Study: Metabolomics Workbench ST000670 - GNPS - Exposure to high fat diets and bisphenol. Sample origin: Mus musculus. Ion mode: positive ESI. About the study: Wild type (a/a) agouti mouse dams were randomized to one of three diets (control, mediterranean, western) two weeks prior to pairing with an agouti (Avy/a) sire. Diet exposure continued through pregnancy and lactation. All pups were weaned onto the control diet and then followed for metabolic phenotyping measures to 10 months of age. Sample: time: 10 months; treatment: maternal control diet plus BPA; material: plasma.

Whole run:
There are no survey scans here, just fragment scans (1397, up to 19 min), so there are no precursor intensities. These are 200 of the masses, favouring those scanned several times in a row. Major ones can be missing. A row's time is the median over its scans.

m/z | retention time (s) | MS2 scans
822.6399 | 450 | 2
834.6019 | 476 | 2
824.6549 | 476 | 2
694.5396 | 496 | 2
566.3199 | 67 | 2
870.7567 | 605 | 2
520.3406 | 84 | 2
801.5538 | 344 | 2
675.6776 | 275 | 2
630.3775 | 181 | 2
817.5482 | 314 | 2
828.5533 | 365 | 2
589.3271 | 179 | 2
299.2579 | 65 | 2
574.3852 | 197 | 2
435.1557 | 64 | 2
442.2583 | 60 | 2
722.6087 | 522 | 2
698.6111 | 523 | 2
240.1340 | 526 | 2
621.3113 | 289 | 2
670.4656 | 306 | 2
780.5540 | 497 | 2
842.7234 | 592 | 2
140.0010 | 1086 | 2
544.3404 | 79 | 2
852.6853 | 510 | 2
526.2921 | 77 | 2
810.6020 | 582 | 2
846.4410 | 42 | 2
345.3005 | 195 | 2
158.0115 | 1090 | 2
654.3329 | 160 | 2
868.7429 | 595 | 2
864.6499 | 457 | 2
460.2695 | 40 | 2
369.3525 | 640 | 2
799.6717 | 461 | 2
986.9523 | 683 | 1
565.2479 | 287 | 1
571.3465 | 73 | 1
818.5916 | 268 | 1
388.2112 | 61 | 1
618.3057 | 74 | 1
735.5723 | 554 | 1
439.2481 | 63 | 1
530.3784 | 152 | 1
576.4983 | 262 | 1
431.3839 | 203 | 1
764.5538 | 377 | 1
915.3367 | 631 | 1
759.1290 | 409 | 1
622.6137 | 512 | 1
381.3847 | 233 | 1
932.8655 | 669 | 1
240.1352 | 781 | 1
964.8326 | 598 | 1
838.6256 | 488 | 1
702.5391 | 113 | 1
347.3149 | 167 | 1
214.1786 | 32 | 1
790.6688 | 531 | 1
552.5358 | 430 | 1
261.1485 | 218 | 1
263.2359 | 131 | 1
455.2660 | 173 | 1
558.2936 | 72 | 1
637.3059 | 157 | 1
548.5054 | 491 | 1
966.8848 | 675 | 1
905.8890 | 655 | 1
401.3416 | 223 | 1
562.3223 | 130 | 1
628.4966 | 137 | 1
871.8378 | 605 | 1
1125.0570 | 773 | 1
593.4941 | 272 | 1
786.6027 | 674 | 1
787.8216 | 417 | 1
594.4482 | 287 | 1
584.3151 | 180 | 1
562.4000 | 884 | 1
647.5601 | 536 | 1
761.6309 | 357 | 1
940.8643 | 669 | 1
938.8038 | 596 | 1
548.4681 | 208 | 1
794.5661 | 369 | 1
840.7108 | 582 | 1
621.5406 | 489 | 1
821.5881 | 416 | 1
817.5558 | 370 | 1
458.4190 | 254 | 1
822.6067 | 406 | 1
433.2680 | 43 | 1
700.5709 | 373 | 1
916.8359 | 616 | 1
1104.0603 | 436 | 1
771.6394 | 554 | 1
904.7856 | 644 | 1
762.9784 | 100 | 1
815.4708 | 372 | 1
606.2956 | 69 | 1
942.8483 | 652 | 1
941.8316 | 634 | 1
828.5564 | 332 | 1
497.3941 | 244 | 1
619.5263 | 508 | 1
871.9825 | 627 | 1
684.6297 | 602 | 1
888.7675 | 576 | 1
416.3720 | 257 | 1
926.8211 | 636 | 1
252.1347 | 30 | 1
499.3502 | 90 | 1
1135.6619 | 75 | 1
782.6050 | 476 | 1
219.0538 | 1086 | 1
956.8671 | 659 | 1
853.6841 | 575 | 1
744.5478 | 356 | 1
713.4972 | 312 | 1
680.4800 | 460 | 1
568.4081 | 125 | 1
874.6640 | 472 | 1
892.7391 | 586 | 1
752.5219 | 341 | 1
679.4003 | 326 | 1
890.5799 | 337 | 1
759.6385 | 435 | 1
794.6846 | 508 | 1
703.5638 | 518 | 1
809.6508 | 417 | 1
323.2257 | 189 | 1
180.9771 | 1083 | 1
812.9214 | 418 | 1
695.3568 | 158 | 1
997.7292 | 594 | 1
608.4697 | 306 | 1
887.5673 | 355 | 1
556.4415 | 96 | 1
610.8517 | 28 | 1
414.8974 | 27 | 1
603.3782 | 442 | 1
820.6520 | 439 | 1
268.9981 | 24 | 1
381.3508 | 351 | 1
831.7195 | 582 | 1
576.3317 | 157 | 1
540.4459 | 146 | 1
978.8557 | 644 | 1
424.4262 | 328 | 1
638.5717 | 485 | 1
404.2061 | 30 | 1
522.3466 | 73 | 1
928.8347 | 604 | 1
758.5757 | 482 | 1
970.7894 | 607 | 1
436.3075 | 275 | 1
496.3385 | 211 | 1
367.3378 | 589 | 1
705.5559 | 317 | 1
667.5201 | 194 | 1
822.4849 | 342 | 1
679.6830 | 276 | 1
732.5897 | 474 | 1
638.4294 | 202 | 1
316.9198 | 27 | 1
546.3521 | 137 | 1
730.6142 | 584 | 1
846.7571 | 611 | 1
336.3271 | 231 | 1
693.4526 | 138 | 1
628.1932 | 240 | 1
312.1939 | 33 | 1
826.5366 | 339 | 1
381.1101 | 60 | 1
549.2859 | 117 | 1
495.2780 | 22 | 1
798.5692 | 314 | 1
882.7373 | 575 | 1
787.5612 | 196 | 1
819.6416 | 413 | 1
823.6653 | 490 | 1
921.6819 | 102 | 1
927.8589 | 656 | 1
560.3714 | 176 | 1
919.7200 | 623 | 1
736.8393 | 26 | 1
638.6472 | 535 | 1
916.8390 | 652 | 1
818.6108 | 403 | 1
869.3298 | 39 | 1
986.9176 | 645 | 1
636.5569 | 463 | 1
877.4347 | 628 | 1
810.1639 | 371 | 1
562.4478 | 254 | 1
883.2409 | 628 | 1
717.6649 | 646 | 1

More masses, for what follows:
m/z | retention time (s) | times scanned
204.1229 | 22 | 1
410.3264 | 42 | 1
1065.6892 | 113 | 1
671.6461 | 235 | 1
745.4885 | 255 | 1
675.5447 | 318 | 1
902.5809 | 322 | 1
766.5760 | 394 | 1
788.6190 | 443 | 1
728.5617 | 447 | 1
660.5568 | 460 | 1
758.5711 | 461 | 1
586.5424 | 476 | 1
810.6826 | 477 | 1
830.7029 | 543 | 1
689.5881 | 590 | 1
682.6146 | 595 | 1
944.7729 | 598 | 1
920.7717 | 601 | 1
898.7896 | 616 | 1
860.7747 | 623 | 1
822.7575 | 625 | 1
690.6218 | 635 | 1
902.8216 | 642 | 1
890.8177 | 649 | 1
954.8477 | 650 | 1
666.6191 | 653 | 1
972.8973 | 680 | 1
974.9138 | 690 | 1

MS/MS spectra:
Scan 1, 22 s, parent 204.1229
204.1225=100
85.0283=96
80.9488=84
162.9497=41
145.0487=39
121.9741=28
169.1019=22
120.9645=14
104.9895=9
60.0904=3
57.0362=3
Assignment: Mass differences fit C3H9N to 145.0487. Assigned product ions: 145.0487 C6H9O4+, 85.0283 C4H5O2+. [M]+ of C9H18NO4; a weak lead is Acetylcarnitine, CC(=O)OC(CC(=O)O)C[N+](C)(C)C or something close to it.

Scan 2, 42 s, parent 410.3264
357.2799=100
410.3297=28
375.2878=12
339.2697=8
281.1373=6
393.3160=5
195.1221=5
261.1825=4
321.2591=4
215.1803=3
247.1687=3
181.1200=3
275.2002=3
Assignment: [M+NH4]+ of C24H40O4: ChenoDeoxyCholic acid, CC(CCC(=O)O)C1CCC2C3C(O)CC4CC(O)CCC4(C)C3CCC12C, or an isomer much like it. Likely class: Steroids and steroid derivatives.

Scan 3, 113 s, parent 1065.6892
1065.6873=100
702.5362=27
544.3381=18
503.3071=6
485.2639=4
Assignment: A weak lead: LPC 18:1, C26H52NO7P, [2M+Na]+. This ion alone may not settle the call.

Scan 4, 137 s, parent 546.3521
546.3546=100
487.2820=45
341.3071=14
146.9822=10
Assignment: Fragment formulas: 487.2820 C23H45NaO7P+, 341.3071 C21H41O3+, 146.9822 C2H5NaO4P+. Likely the lipid LPC 18:0 (C26H54NO7P, [M+Na]+).

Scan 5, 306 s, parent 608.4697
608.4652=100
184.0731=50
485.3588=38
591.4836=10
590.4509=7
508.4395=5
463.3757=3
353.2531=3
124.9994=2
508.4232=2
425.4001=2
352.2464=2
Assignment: Assigned product ions: 590.4509 C32H65NO6P+, 508.4395 C31H58NO4+, 485.3588 C24H54O7P+, 463.3757 C29H51O4+, 184.0731 C5H15NO4P+, 124.9994 C2H6O4P+. Likely the lipid PC O-24:0 (C32H66NO7P, [M+H]+).

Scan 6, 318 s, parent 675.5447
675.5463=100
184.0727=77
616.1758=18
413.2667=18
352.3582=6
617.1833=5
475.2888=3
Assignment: Fragment formulas: 352.3582 C23H46NO+, 184.0727 C5H15NO4P+. [M+H]+ of SM 32:1;O2, C37H75N2O6P (rule-based lipid annotation).

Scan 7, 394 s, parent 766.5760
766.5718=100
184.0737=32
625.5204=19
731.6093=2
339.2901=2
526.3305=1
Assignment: Fragments: 339.2901 C21H39O3+, 184.0737 C5H15NO4P+. Level 3: PC O-36:5 | C44H80NO7P | [M+H]+.

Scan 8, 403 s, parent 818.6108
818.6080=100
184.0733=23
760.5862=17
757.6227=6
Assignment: Lipid: PC O-40:7 (C48H84NO7P, [M+H]+).

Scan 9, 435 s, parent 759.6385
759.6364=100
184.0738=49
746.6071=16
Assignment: Lipid: SM 38:1;O2 (C43H87N2O6P, [M+H]+). Only the total of carbons and double bonds is known.

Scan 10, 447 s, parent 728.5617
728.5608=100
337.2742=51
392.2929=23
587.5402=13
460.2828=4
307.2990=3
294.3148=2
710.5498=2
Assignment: Mass differences fit C2H8NO4P to 587.5402. Peaks explained: 587.5402 C39H71O3+, 460.2828 C23H43NO6P+, 337.2742 C21H37O3+, 307.2990 C21H39O+. A weak lead: PE O-36:3, C41H78NO7P, [M+H]+.

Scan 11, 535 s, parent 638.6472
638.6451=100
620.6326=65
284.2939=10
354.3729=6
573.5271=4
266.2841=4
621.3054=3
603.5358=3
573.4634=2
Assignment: Fragments: 620.6326 C41H82NO2+, 284.2939 C18H38NO+. Likely the lipid Cer 41:0;O2 (C41H83NO3, [M+H]+).

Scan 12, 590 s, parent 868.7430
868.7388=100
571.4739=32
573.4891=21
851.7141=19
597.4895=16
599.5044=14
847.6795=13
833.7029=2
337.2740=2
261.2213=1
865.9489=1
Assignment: Assigned product ions: 851.7141 C55H95O6+, 573.4891 C37H65O4+, 571.4739 C37H63O4+. triacylglycerol; TG 52:6; C55H94O6; [M+NH4]+.

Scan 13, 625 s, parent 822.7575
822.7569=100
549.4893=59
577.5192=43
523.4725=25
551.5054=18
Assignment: Fragment formulas: 577.5192 C37H69O4+, 551.5054 C35H67O4+, 549.4893 C35H65O4+, 523.4725 C33H63O4+. Level 3: TG 48:1 | C51H96O6 | [M+NH4]+.

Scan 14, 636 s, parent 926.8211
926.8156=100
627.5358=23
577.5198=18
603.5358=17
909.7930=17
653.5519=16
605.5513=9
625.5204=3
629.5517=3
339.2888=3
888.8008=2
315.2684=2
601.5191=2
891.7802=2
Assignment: Fragments: 627.5358 C41H71O4+, 577.5198 C37H69O4+. Lipid: TG 56:5 (C59H104O6, [M+NH4]+).

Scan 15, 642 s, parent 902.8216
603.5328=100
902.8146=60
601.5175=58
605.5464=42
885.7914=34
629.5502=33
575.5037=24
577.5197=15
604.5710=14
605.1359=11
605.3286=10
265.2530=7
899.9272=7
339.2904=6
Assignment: Level 3: TG 54:3 | C57H104O6 | [M+NH4]+.

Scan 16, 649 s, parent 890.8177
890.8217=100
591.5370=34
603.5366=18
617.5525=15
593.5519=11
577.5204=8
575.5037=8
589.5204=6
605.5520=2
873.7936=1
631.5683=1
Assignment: Fragments: 617.5525 C40H73O4+, 603.5366 C39H71O4+, 591.5370 C38H71O4+. [M+NH4]+ of TG 53:2, C56H104O6 (rule-based lipid annotation).

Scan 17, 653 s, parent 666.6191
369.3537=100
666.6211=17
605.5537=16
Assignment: cholesteryl ester; CE 18:2; C45H76O2; [M+NH4]+.

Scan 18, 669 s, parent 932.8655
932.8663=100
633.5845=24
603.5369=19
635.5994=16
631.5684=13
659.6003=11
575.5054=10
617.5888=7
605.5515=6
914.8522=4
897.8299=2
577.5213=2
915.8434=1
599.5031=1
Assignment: Peaks explained: 659.6003 C43H79O4+, 635.5994 C41H79O4+, 633.5845 C41H77O4+, 631.5684 C41H75O4+, 603.5369 C39H71O4+, 575.5054 C37H67O4+. Lipid: TG 56:2 (C59H110O6, [M+NH4]+).

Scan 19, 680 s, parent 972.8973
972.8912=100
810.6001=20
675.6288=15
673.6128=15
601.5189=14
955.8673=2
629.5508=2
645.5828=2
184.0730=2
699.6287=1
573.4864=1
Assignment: Fragment formulas: 675.6288 C44H83O4+, 673.6128 C44H81O4+, 601.5189 C39H69O4+. Level 3: TG 59:3 | C62H114O6 | [M+NH4]+.

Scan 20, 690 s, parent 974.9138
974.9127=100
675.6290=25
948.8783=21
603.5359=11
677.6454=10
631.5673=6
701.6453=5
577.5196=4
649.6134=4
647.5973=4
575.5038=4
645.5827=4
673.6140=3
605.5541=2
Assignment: Assigned ions: 701.6453 C46H85O4+, 677.6454 C44H85O4+, 675.6290 C44H83O4+, 631.5673 C41H75O4+, 603.5359 C39H71O4+, 577.5196 C37H69O4+. Lipid: TG 59:2 (C62H116O6, [M+NH4]+).

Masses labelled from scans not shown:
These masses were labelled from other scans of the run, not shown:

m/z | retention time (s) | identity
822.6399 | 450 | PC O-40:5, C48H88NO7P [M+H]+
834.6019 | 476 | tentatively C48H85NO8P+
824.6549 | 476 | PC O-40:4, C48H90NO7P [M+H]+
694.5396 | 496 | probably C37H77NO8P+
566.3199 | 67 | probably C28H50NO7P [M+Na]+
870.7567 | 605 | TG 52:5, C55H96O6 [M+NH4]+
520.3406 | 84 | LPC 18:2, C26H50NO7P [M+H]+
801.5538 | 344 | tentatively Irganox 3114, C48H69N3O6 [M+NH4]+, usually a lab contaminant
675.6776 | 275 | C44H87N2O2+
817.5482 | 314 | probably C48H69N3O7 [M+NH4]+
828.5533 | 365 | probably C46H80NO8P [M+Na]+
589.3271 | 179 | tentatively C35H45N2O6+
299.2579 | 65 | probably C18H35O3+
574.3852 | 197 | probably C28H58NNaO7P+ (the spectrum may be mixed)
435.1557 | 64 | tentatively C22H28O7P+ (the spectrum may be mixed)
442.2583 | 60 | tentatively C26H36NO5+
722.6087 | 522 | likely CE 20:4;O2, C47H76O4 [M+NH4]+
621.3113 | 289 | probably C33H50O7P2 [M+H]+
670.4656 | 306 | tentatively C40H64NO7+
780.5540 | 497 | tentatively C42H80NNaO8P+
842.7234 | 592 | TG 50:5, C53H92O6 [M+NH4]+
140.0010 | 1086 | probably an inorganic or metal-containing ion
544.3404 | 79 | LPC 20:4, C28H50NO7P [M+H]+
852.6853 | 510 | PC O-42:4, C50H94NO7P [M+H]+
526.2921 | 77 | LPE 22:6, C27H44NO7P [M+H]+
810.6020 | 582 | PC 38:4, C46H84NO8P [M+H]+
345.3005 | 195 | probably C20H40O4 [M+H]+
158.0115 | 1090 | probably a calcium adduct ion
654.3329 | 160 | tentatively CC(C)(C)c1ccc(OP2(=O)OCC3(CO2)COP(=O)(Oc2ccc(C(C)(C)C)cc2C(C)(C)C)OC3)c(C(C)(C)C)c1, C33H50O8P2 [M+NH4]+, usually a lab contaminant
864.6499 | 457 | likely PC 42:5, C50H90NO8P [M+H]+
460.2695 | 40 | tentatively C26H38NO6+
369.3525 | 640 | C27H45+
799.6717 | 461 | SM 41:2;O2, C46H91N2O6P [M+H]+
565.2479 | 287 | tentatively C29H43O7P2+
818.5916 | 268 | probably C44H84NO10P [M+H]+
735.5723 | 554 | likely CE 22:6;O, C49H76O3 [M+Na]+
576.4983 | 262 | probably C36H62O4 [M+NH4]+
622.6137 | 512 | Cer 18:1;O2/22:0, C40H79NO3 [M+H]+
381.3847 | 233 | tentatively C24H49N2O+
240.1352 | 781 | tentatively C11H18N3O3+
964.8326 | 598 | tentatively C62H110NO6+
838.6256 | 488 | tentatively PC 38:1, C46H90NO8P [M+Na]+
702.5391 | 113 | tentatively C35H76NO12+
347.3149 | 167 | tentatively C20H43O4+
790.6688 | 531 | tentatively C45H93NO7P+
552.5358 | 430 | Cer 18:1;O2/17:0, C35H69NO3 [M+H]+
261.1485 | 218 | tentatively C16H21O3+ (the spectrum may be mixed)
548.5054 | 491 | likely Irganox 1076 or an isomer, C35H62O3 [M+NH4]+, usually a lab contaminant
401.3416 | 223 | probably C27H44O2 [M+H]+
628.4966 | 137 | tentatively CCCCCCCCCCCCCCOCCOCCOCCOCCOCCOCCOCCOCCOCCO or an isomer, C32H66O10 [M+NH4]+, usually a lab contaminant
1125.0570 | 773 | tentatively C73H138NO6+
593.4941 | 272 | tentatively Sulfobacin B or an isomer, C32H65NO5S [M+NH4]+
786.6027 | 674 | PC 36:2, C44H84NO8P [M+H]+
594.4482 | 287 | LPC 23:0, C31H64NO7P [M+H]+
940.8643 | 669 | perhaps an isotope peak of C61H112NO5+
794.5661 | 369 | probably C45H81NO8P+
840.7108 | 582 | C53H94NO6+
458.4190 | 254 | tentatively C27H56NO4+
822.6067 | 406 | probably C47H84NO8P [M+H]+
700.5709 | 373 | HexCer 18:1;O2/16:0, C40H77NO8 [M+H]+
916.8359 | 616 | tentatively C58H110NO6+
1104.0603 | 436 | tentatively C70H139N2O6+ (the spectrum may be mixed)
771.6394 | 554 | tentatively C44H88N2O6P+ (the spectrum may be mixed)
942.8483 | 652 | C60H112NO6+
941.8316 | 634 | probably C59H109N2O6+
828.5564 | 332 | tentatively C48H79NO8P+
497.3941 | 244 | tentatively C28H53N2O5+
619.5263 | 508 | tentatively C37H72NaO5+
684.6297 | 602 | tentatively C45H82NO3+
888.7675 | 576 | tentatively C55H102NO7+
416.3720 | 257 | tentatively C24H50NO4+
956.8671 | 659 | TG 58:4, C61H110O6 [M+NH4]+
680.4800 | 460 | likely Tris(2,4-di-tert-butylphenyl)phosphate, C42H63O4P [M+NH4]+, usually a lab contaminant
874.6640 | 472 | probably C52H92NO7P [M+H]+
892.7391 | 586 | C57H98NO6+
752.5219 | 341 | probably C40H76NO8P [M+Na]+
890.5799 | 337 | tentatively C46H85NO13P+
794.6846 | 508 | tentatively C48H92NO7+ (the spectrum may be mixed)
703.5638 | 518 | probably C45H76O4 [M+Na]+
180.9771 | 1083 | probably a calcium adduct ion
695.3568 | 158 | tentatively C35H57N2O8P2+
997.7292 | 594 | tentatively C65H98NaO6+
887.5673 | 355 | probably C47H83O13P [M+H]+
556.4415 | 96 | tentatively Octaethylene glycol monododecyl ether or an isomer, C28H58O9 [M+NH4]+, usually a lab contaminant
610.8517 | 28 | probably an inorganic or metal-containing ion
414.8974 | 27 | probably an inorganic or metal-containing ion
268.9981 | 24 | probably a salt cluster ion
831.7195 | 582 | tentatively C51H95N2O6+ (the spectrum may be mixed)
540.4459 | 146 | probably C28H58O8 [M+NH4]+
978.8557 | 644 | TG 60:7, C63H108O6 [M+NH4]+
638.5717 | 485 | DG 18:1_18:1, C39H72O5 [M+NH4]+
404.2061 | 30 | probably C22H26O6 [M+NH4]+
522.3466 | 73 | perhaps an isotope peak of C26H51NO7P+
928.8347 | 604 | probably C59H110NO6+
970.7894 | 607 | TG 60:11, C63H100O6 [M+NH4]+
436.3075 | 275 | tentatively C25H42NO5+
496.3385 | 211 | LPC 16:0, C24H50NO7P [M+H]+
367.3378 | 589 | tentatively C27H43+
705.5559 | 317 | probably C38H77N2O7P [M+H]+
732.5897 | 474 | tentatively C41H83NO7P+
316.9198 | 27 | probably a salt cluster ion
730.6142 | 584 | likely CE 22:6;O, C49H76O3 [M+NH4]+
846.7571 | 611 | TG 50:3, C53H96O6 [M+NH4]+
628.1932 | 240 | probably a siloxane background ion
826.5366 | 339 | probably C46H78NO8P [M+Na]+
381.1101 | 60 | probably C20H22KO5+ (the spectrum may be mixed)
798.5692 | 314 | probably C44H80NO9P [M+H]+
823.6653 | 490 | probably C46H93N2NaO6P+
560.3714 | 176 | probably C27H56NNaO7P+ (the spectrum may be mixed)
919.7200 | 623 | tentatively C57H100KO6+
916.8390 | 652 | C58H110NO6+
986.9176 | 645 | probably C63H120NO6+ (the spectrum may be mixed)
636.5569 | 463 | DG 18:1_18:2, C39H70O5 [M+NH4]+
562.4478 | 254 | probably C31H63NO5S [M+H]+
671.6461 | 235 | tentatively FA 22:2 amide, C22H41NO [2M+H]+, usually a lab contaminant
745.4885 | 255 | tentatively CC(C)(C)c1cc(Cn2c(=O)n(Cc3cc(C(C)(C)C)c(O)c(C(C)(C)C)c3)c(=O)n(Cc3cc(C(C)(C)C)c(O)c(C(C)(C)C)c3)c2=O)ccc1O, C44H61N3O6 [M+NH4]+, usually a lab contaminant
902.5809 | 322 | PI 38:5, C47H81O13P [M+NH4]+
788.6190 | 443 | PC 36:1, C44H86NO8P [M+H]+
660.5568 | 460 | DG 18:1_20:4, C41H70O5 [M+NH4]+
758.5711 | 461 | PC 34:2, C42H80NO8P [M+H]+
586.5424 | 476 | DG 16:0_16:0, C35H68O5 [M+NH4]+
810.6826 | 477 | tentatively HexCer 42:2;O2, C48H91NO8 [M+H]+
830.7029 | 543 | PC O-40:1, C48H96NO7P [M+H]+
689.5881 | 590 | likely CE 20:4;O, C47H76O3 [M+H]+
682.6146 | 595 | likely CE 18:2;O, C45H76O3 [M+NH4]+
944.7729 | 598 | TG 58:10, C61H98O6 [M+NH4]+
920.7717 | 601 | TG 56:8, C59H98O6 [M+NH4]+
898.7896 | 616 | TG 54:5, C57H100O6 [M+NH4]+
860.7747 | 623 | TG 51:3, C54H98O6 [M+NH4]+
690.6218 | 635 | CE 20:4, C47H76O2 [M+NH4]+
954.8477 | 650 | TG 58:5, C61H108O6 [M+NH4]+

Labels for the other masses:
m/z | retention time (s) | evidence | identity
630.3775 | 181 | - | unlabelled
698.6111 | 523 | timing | probably [M+NH4]+ of the molecule that gives 703.5638 (C45H76O4)
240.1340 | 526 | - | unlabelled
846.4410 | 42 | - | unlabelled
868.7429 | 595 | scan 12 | TG 52:6, C55H94O6 [M+NH4]+
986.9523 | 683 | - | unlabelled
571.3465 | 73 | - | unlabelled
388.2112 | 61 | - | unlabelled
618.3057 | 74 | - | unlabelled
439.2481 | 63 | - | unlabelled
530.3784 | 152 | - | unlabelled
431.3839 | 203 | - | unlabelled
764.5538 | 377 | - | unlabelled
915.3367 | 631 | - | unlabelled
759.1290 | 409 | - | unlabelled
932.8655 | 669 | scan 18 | TG 56:2, C59H110O6 [M+NH4]+
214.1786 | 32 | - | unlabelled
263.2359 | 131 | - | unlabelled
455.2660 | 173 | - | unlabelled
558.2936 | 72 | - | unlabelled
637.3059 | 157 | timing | probably [M+H]+ of the molecule that gives 654.3329 (C33H50O8P2), usually a lab contaminant
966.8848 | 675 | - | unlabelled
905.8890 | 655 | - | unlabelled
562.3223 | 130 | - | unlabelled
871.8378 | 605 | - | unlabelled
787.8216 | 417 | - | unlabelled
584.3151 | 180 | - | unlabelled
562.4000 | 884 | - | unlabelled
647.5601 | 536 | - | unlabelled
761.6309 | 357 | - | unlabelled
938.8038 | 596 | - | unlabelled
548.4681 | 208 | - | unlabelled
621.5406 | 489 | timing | probably [M+H]+ of the molecule that gives 638.5717 (DG 18:1_18:1)
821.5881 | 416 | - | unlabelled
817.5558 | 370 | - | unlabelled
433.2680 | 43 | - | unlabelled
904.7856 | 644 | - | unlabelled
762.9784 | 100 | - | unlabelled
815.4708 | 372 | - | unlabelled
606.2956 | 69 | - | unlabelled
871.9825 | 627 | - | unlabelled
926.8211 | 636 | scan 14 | TG 56:5, C59H104O6 [M+NH4]+
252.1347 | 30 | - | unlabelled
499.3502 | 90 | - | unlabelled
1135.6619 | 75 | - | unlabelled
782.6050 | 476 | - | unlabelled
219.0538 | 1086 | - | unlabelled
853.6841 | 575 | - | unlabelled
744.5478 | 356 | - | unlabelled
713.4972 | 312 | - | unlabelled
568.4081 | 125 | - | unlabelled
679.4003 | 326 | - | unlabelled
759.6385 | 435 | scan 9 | SM 38:1;O2, C43H87N2O6P [M+H]+
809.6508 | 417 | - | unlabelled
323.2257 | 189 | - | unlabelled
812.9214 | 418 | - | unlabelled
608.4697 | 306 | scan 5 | likely PC O-24:0, C32H66NO7P [M+H]+
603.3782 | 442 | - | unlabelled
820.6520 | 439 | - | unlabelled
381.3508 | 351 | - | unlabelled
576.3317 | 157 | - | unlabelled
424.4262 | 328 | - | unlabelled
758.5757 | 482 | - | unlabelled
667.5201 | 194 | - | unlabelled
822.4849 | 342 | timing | probably [M+K]+ of the molecule that gives 801.5538 (tentatively Irganox 3114), usually a lab contaminant
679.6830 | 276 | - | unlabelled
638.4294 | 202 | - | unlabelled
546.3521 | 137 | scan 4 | likely LPC 18:0, C26H54NO7P [M+Na]+
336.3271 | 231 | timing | probably [M+H]+ of the molecule that gives 671.6461 (tentatively FA 22:2 amide), usually a lab contaminant
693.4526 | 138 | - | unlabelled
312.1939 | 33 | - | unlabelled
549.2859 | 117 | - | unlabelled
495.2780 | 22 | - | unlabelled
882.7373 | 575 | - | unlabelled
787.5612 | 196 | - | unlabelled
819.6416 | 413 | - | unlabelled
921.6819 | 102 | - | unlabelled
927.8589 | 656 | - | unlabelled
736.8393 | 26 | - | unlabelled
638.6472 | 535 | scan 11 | likely Cer 41:0;O2, C41H83NO3 [M+H]+
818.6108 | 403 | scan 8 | PC O-40:7, C48H84NO7P [M+H]+
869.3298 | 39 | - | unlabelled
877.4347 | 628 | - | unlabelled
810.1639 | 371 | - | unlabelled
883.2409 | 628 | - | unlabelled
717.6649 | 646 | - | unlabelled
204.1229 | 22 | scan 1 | tentatively Acetylcarnitine or an isomer, C9H18NO4 [M]+
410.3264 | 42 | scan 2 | ChenoDeoxyCholic acid or an isomer, C24H40O4 [M+NH4]+
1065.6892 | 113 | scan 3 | tentatively LPC 18:1, C26H52NO7P [2M+Na]+
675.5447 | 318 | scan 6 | SM 32:1;O2, C37H75N2O6P [M+H]+
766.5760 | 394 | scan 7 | PC O-36:5, C44H80NO7P [M+H]+
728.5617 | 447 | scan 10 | tentatively PE O-36:3, C41H78NO7P [M+H]+
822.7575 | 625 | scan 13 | TG 48:1, C51H96O6 [M+NH4]+
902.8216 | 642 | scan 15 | TG 54:3, C57H104O6 [M+NH4]+
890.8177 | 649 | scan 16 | TG 53:2, C56H104O6 [M+NH4]+
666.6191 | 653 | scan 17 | CE 18:2, C45H76O2 [M+NH4]+
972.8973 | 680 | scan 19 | TG 59:3, C62H114O6 [M+NH4]+
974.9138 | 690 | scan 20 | TG 59:2, C62H116O6 [M+NH4]+

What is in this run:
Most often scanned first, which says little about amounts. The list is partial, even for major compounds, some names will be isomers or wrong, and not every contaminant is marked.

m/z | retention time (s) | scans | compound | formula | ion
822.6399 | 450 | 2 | PC O-40:5 | C48H88NO7P | [M+H]+
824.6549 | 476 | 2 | PC O-40:4 | C48H90NO7P | [M+H]+
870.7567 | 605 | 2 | TG 52:5 | C55H96O6 | [M+NH4]+
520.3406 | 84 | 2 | LPC 18:2 | C26H50NO7P | [M+H]+
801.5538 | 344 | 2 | tentatively Irganox 3114, usually a lab contaminant | C48H69N3O6 | [M+NH4]+
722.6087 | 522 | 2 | likely CE 20:4;O2 | C47H76O4 | [M+NH4]+
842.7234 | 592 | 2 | TG 50:5 | C53H92O6 | [M+NH4]+
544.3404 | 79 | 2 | LPC 20:4 | C28H50NO7P | [M+H]+
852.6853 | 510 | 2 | PC O-42:4 | C50H94NO7P | [M+H]+
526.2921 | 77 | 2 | LPE 22:6 | C27H44NO7P | [M+H]+
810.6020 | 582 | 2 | PC 38:4 | C46H84NO8P | [M+H]+
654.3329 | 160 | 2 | tentatively CC(C)(C)c1ccc(OP2(=O)OCC3(CO2)COP(=O)(Oc2ccc(C(C)(C)C)cc2C(C)(C)C)OC3)c(C(C)(C)C)c1, usually a lab contaminant | C33H50O8P2 | [M+NH4]+
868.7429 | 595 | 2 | TG 52:6 | C55H94O6 | [M+NH4]+
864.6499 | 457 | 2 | likely PC 42:5 | C50H90NO8P | [M+H]+
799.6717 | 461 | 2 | SM 41:2;O2 | C46H91N2O6P | [M+H]+
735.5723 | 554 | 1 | likely CE 22:6;O | C49H76O3 | [M+Na]+
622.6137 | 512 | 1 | Cer 18:1;O2/22:0 | C40H79NO3 | [M+H]+
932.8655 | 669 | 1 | TG 56:2 | C59H110O6 | [M+NH4]+
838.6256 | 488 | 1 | tentatively PC 38:1 | C46H90NO8P | [M+Na]+
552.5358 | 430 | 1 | Cer 18:1;O2/17:0 | C35H69NO3 | [M+H]+
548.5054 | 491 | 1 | likely Irganox 1076 or an isomer, usually a lab contaminant | C35H62O3 | [M+NH4]+
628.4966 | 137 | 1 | tentatively CCCCCCCCCCCCCCOCCOCCOCCOCCOCCOCCOCCOCCOCCO or an isomer, usually a lab contaminant | C32H66O10 | [M+NH4]+
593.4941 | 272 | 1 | tentatively Sulfobacin B or an isomer | C32H65NO5S | [M+NH4]+
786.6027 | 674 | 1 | PC 36:2 | C44H84NO8P | [M+H]+
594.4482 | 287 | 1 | LPC 23:0 | C31H64NO7P | [M+H]+
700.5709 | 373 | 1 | HexCer 18:1;O2/16:0 | C40H77NO8 | [M+H]+
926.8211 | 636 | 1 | TG 56:5 | C59H104O6 | [M+NH4]+
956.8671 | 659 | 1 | TG 58:4 | C61H110O6 | [M+NH4]+
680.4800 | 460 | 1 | likely Tris(2,4-di-tert-butylphenyl)phosphate, usually a lab contaminant | C42H63O4P | [M+NH4]+
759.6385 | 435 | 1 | SM 38:1;O2 | C43H87N2O6P | [M+H]+
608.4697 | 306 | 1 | likely PC O-24:0 | C32H66NO7P | [M+H]+
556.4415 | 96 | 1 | tentatively Octaethylene glycol monododecyl ether or an isomer, usually a lab contaminant | C28H58O9 | [M+NH4]+
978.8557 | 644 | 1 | TG 60:7 | C63H108O6 | [M+NH4]+
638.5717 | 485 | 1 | DG 18:1_18:1 | C39H72O5 | [M+NH4]+
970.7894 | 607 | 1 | TG 60:11 | C63H100O6 | [M+NH4]+
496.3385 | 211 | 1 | LPC 16:0 | C24H50NO7P | [M+H]+
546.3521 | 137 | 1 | likely LPC 18:0 | C26H54NO7P | [M+Na]+
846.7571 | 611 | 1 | TG 50:3 | C53H96O6 | [M+NH4]+
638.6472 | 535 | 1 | likely Cer 41:0;O2 | C41H83NO3 | [M+H]+
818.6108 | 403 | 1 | PC O-40:7 | C48H84NO7P | [M+H]+
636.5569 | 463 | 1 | DG 18:1_18:2 | C39H70O5 | [M+NH4]+
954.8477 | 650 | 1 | TG 58:5 | C61H108O6 | [M+NH4]+
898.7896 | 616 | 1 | TG 54:5 | C57H100O6 | [M+NH4]+
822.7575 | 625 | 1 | TG 48:1 | C51H96O6 | [M+NH4]+
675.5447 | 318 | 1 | SM 32:1;O2 | C37H75N2O6P | [M+H]+
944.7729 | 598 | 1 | TG 58:10 | C61H98O6 | [M+NH4]+
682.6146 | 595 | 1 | likely CE 18:2;O | C45H76O3 | [M+NH4]+
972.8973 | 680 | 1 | TG 59:3 | C62H114O6 | [M+NH4]+
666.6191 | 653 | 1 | CE 18:2 | C45H76O2 | [M+NH4]+
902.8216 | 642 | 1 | TG 54:3 | C57H104O6 | [M+NH4]+
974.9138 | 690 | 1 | TG 59:2 | C62H116O6 | [M+NH4]+
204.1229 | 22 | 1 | tentatively Acetylcarnitine or an isomer | C9H18NO4 | [M]+
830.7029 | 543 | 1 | PC O-40:1 | C48H96NO7P | [M+H]+
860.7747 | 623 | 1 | TG 51:3 | C54H98O6 | [M+NH4]+
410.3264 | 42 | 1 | ChenoDeoxyCholic acid or an isomer | C24H40O4 | [M+NH4]+
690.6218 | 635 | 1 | CE 20:4 | C47H76O2 | [M+NH4]+
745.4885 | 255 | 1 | tentatively CC(C)(C)c1cc(Cn2c(=O)n(Cc3cc(C(C)(C)C)c(O)c(C(C)(C)C)c3)c(=O)n(Cc3cc(C(C)(C)C)c(O)c(C(C)(C)C)c3)c2=O)ccc1O, usually a lab contaminant | C44H61N3O6 | [M+NH4]+
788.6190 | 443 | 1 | PC 36:1 | C44H86NO8P | [M+H]+
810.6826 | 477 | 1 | tentatively HexCer 42:2;O2 | C48H91NO8 | [M+H]+
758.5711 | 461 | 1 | PC 34:2 | C42H80NO8P | [M+H]+
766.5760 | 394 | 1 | PC O-36:5 | C44H80NO7P | [M+H]+
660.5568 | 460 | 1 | DG 18:1_20:4 | C41H70O5 | [M+NH4]+
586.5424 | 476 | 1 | DG 16:0_16:0 | C35H68O5 | [M+NH4]+
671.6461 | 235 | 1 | tentatively FA 22:2 amide, usually a lab contaminant | C22H41NO | [2M+H]+
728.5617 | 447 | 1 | tentatively PE O-36:3 | C41H78NO7P | [M+H]+
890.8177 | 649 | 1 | TG 53:2 | C56H104O6 | [M+NH4]+
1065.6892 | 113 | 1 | tentatively LPC 18:1 | C26H52NO7P | [2M+Na]+
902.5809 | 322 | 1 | PI 38:5 | C47H81O13P | [M+NH4]+
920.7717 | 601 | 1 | TG 56:8 | C59H98O6 | [M+NH4]+
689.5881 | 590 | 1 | likely CE 20:4;O | C47H76O3 | [M+H]+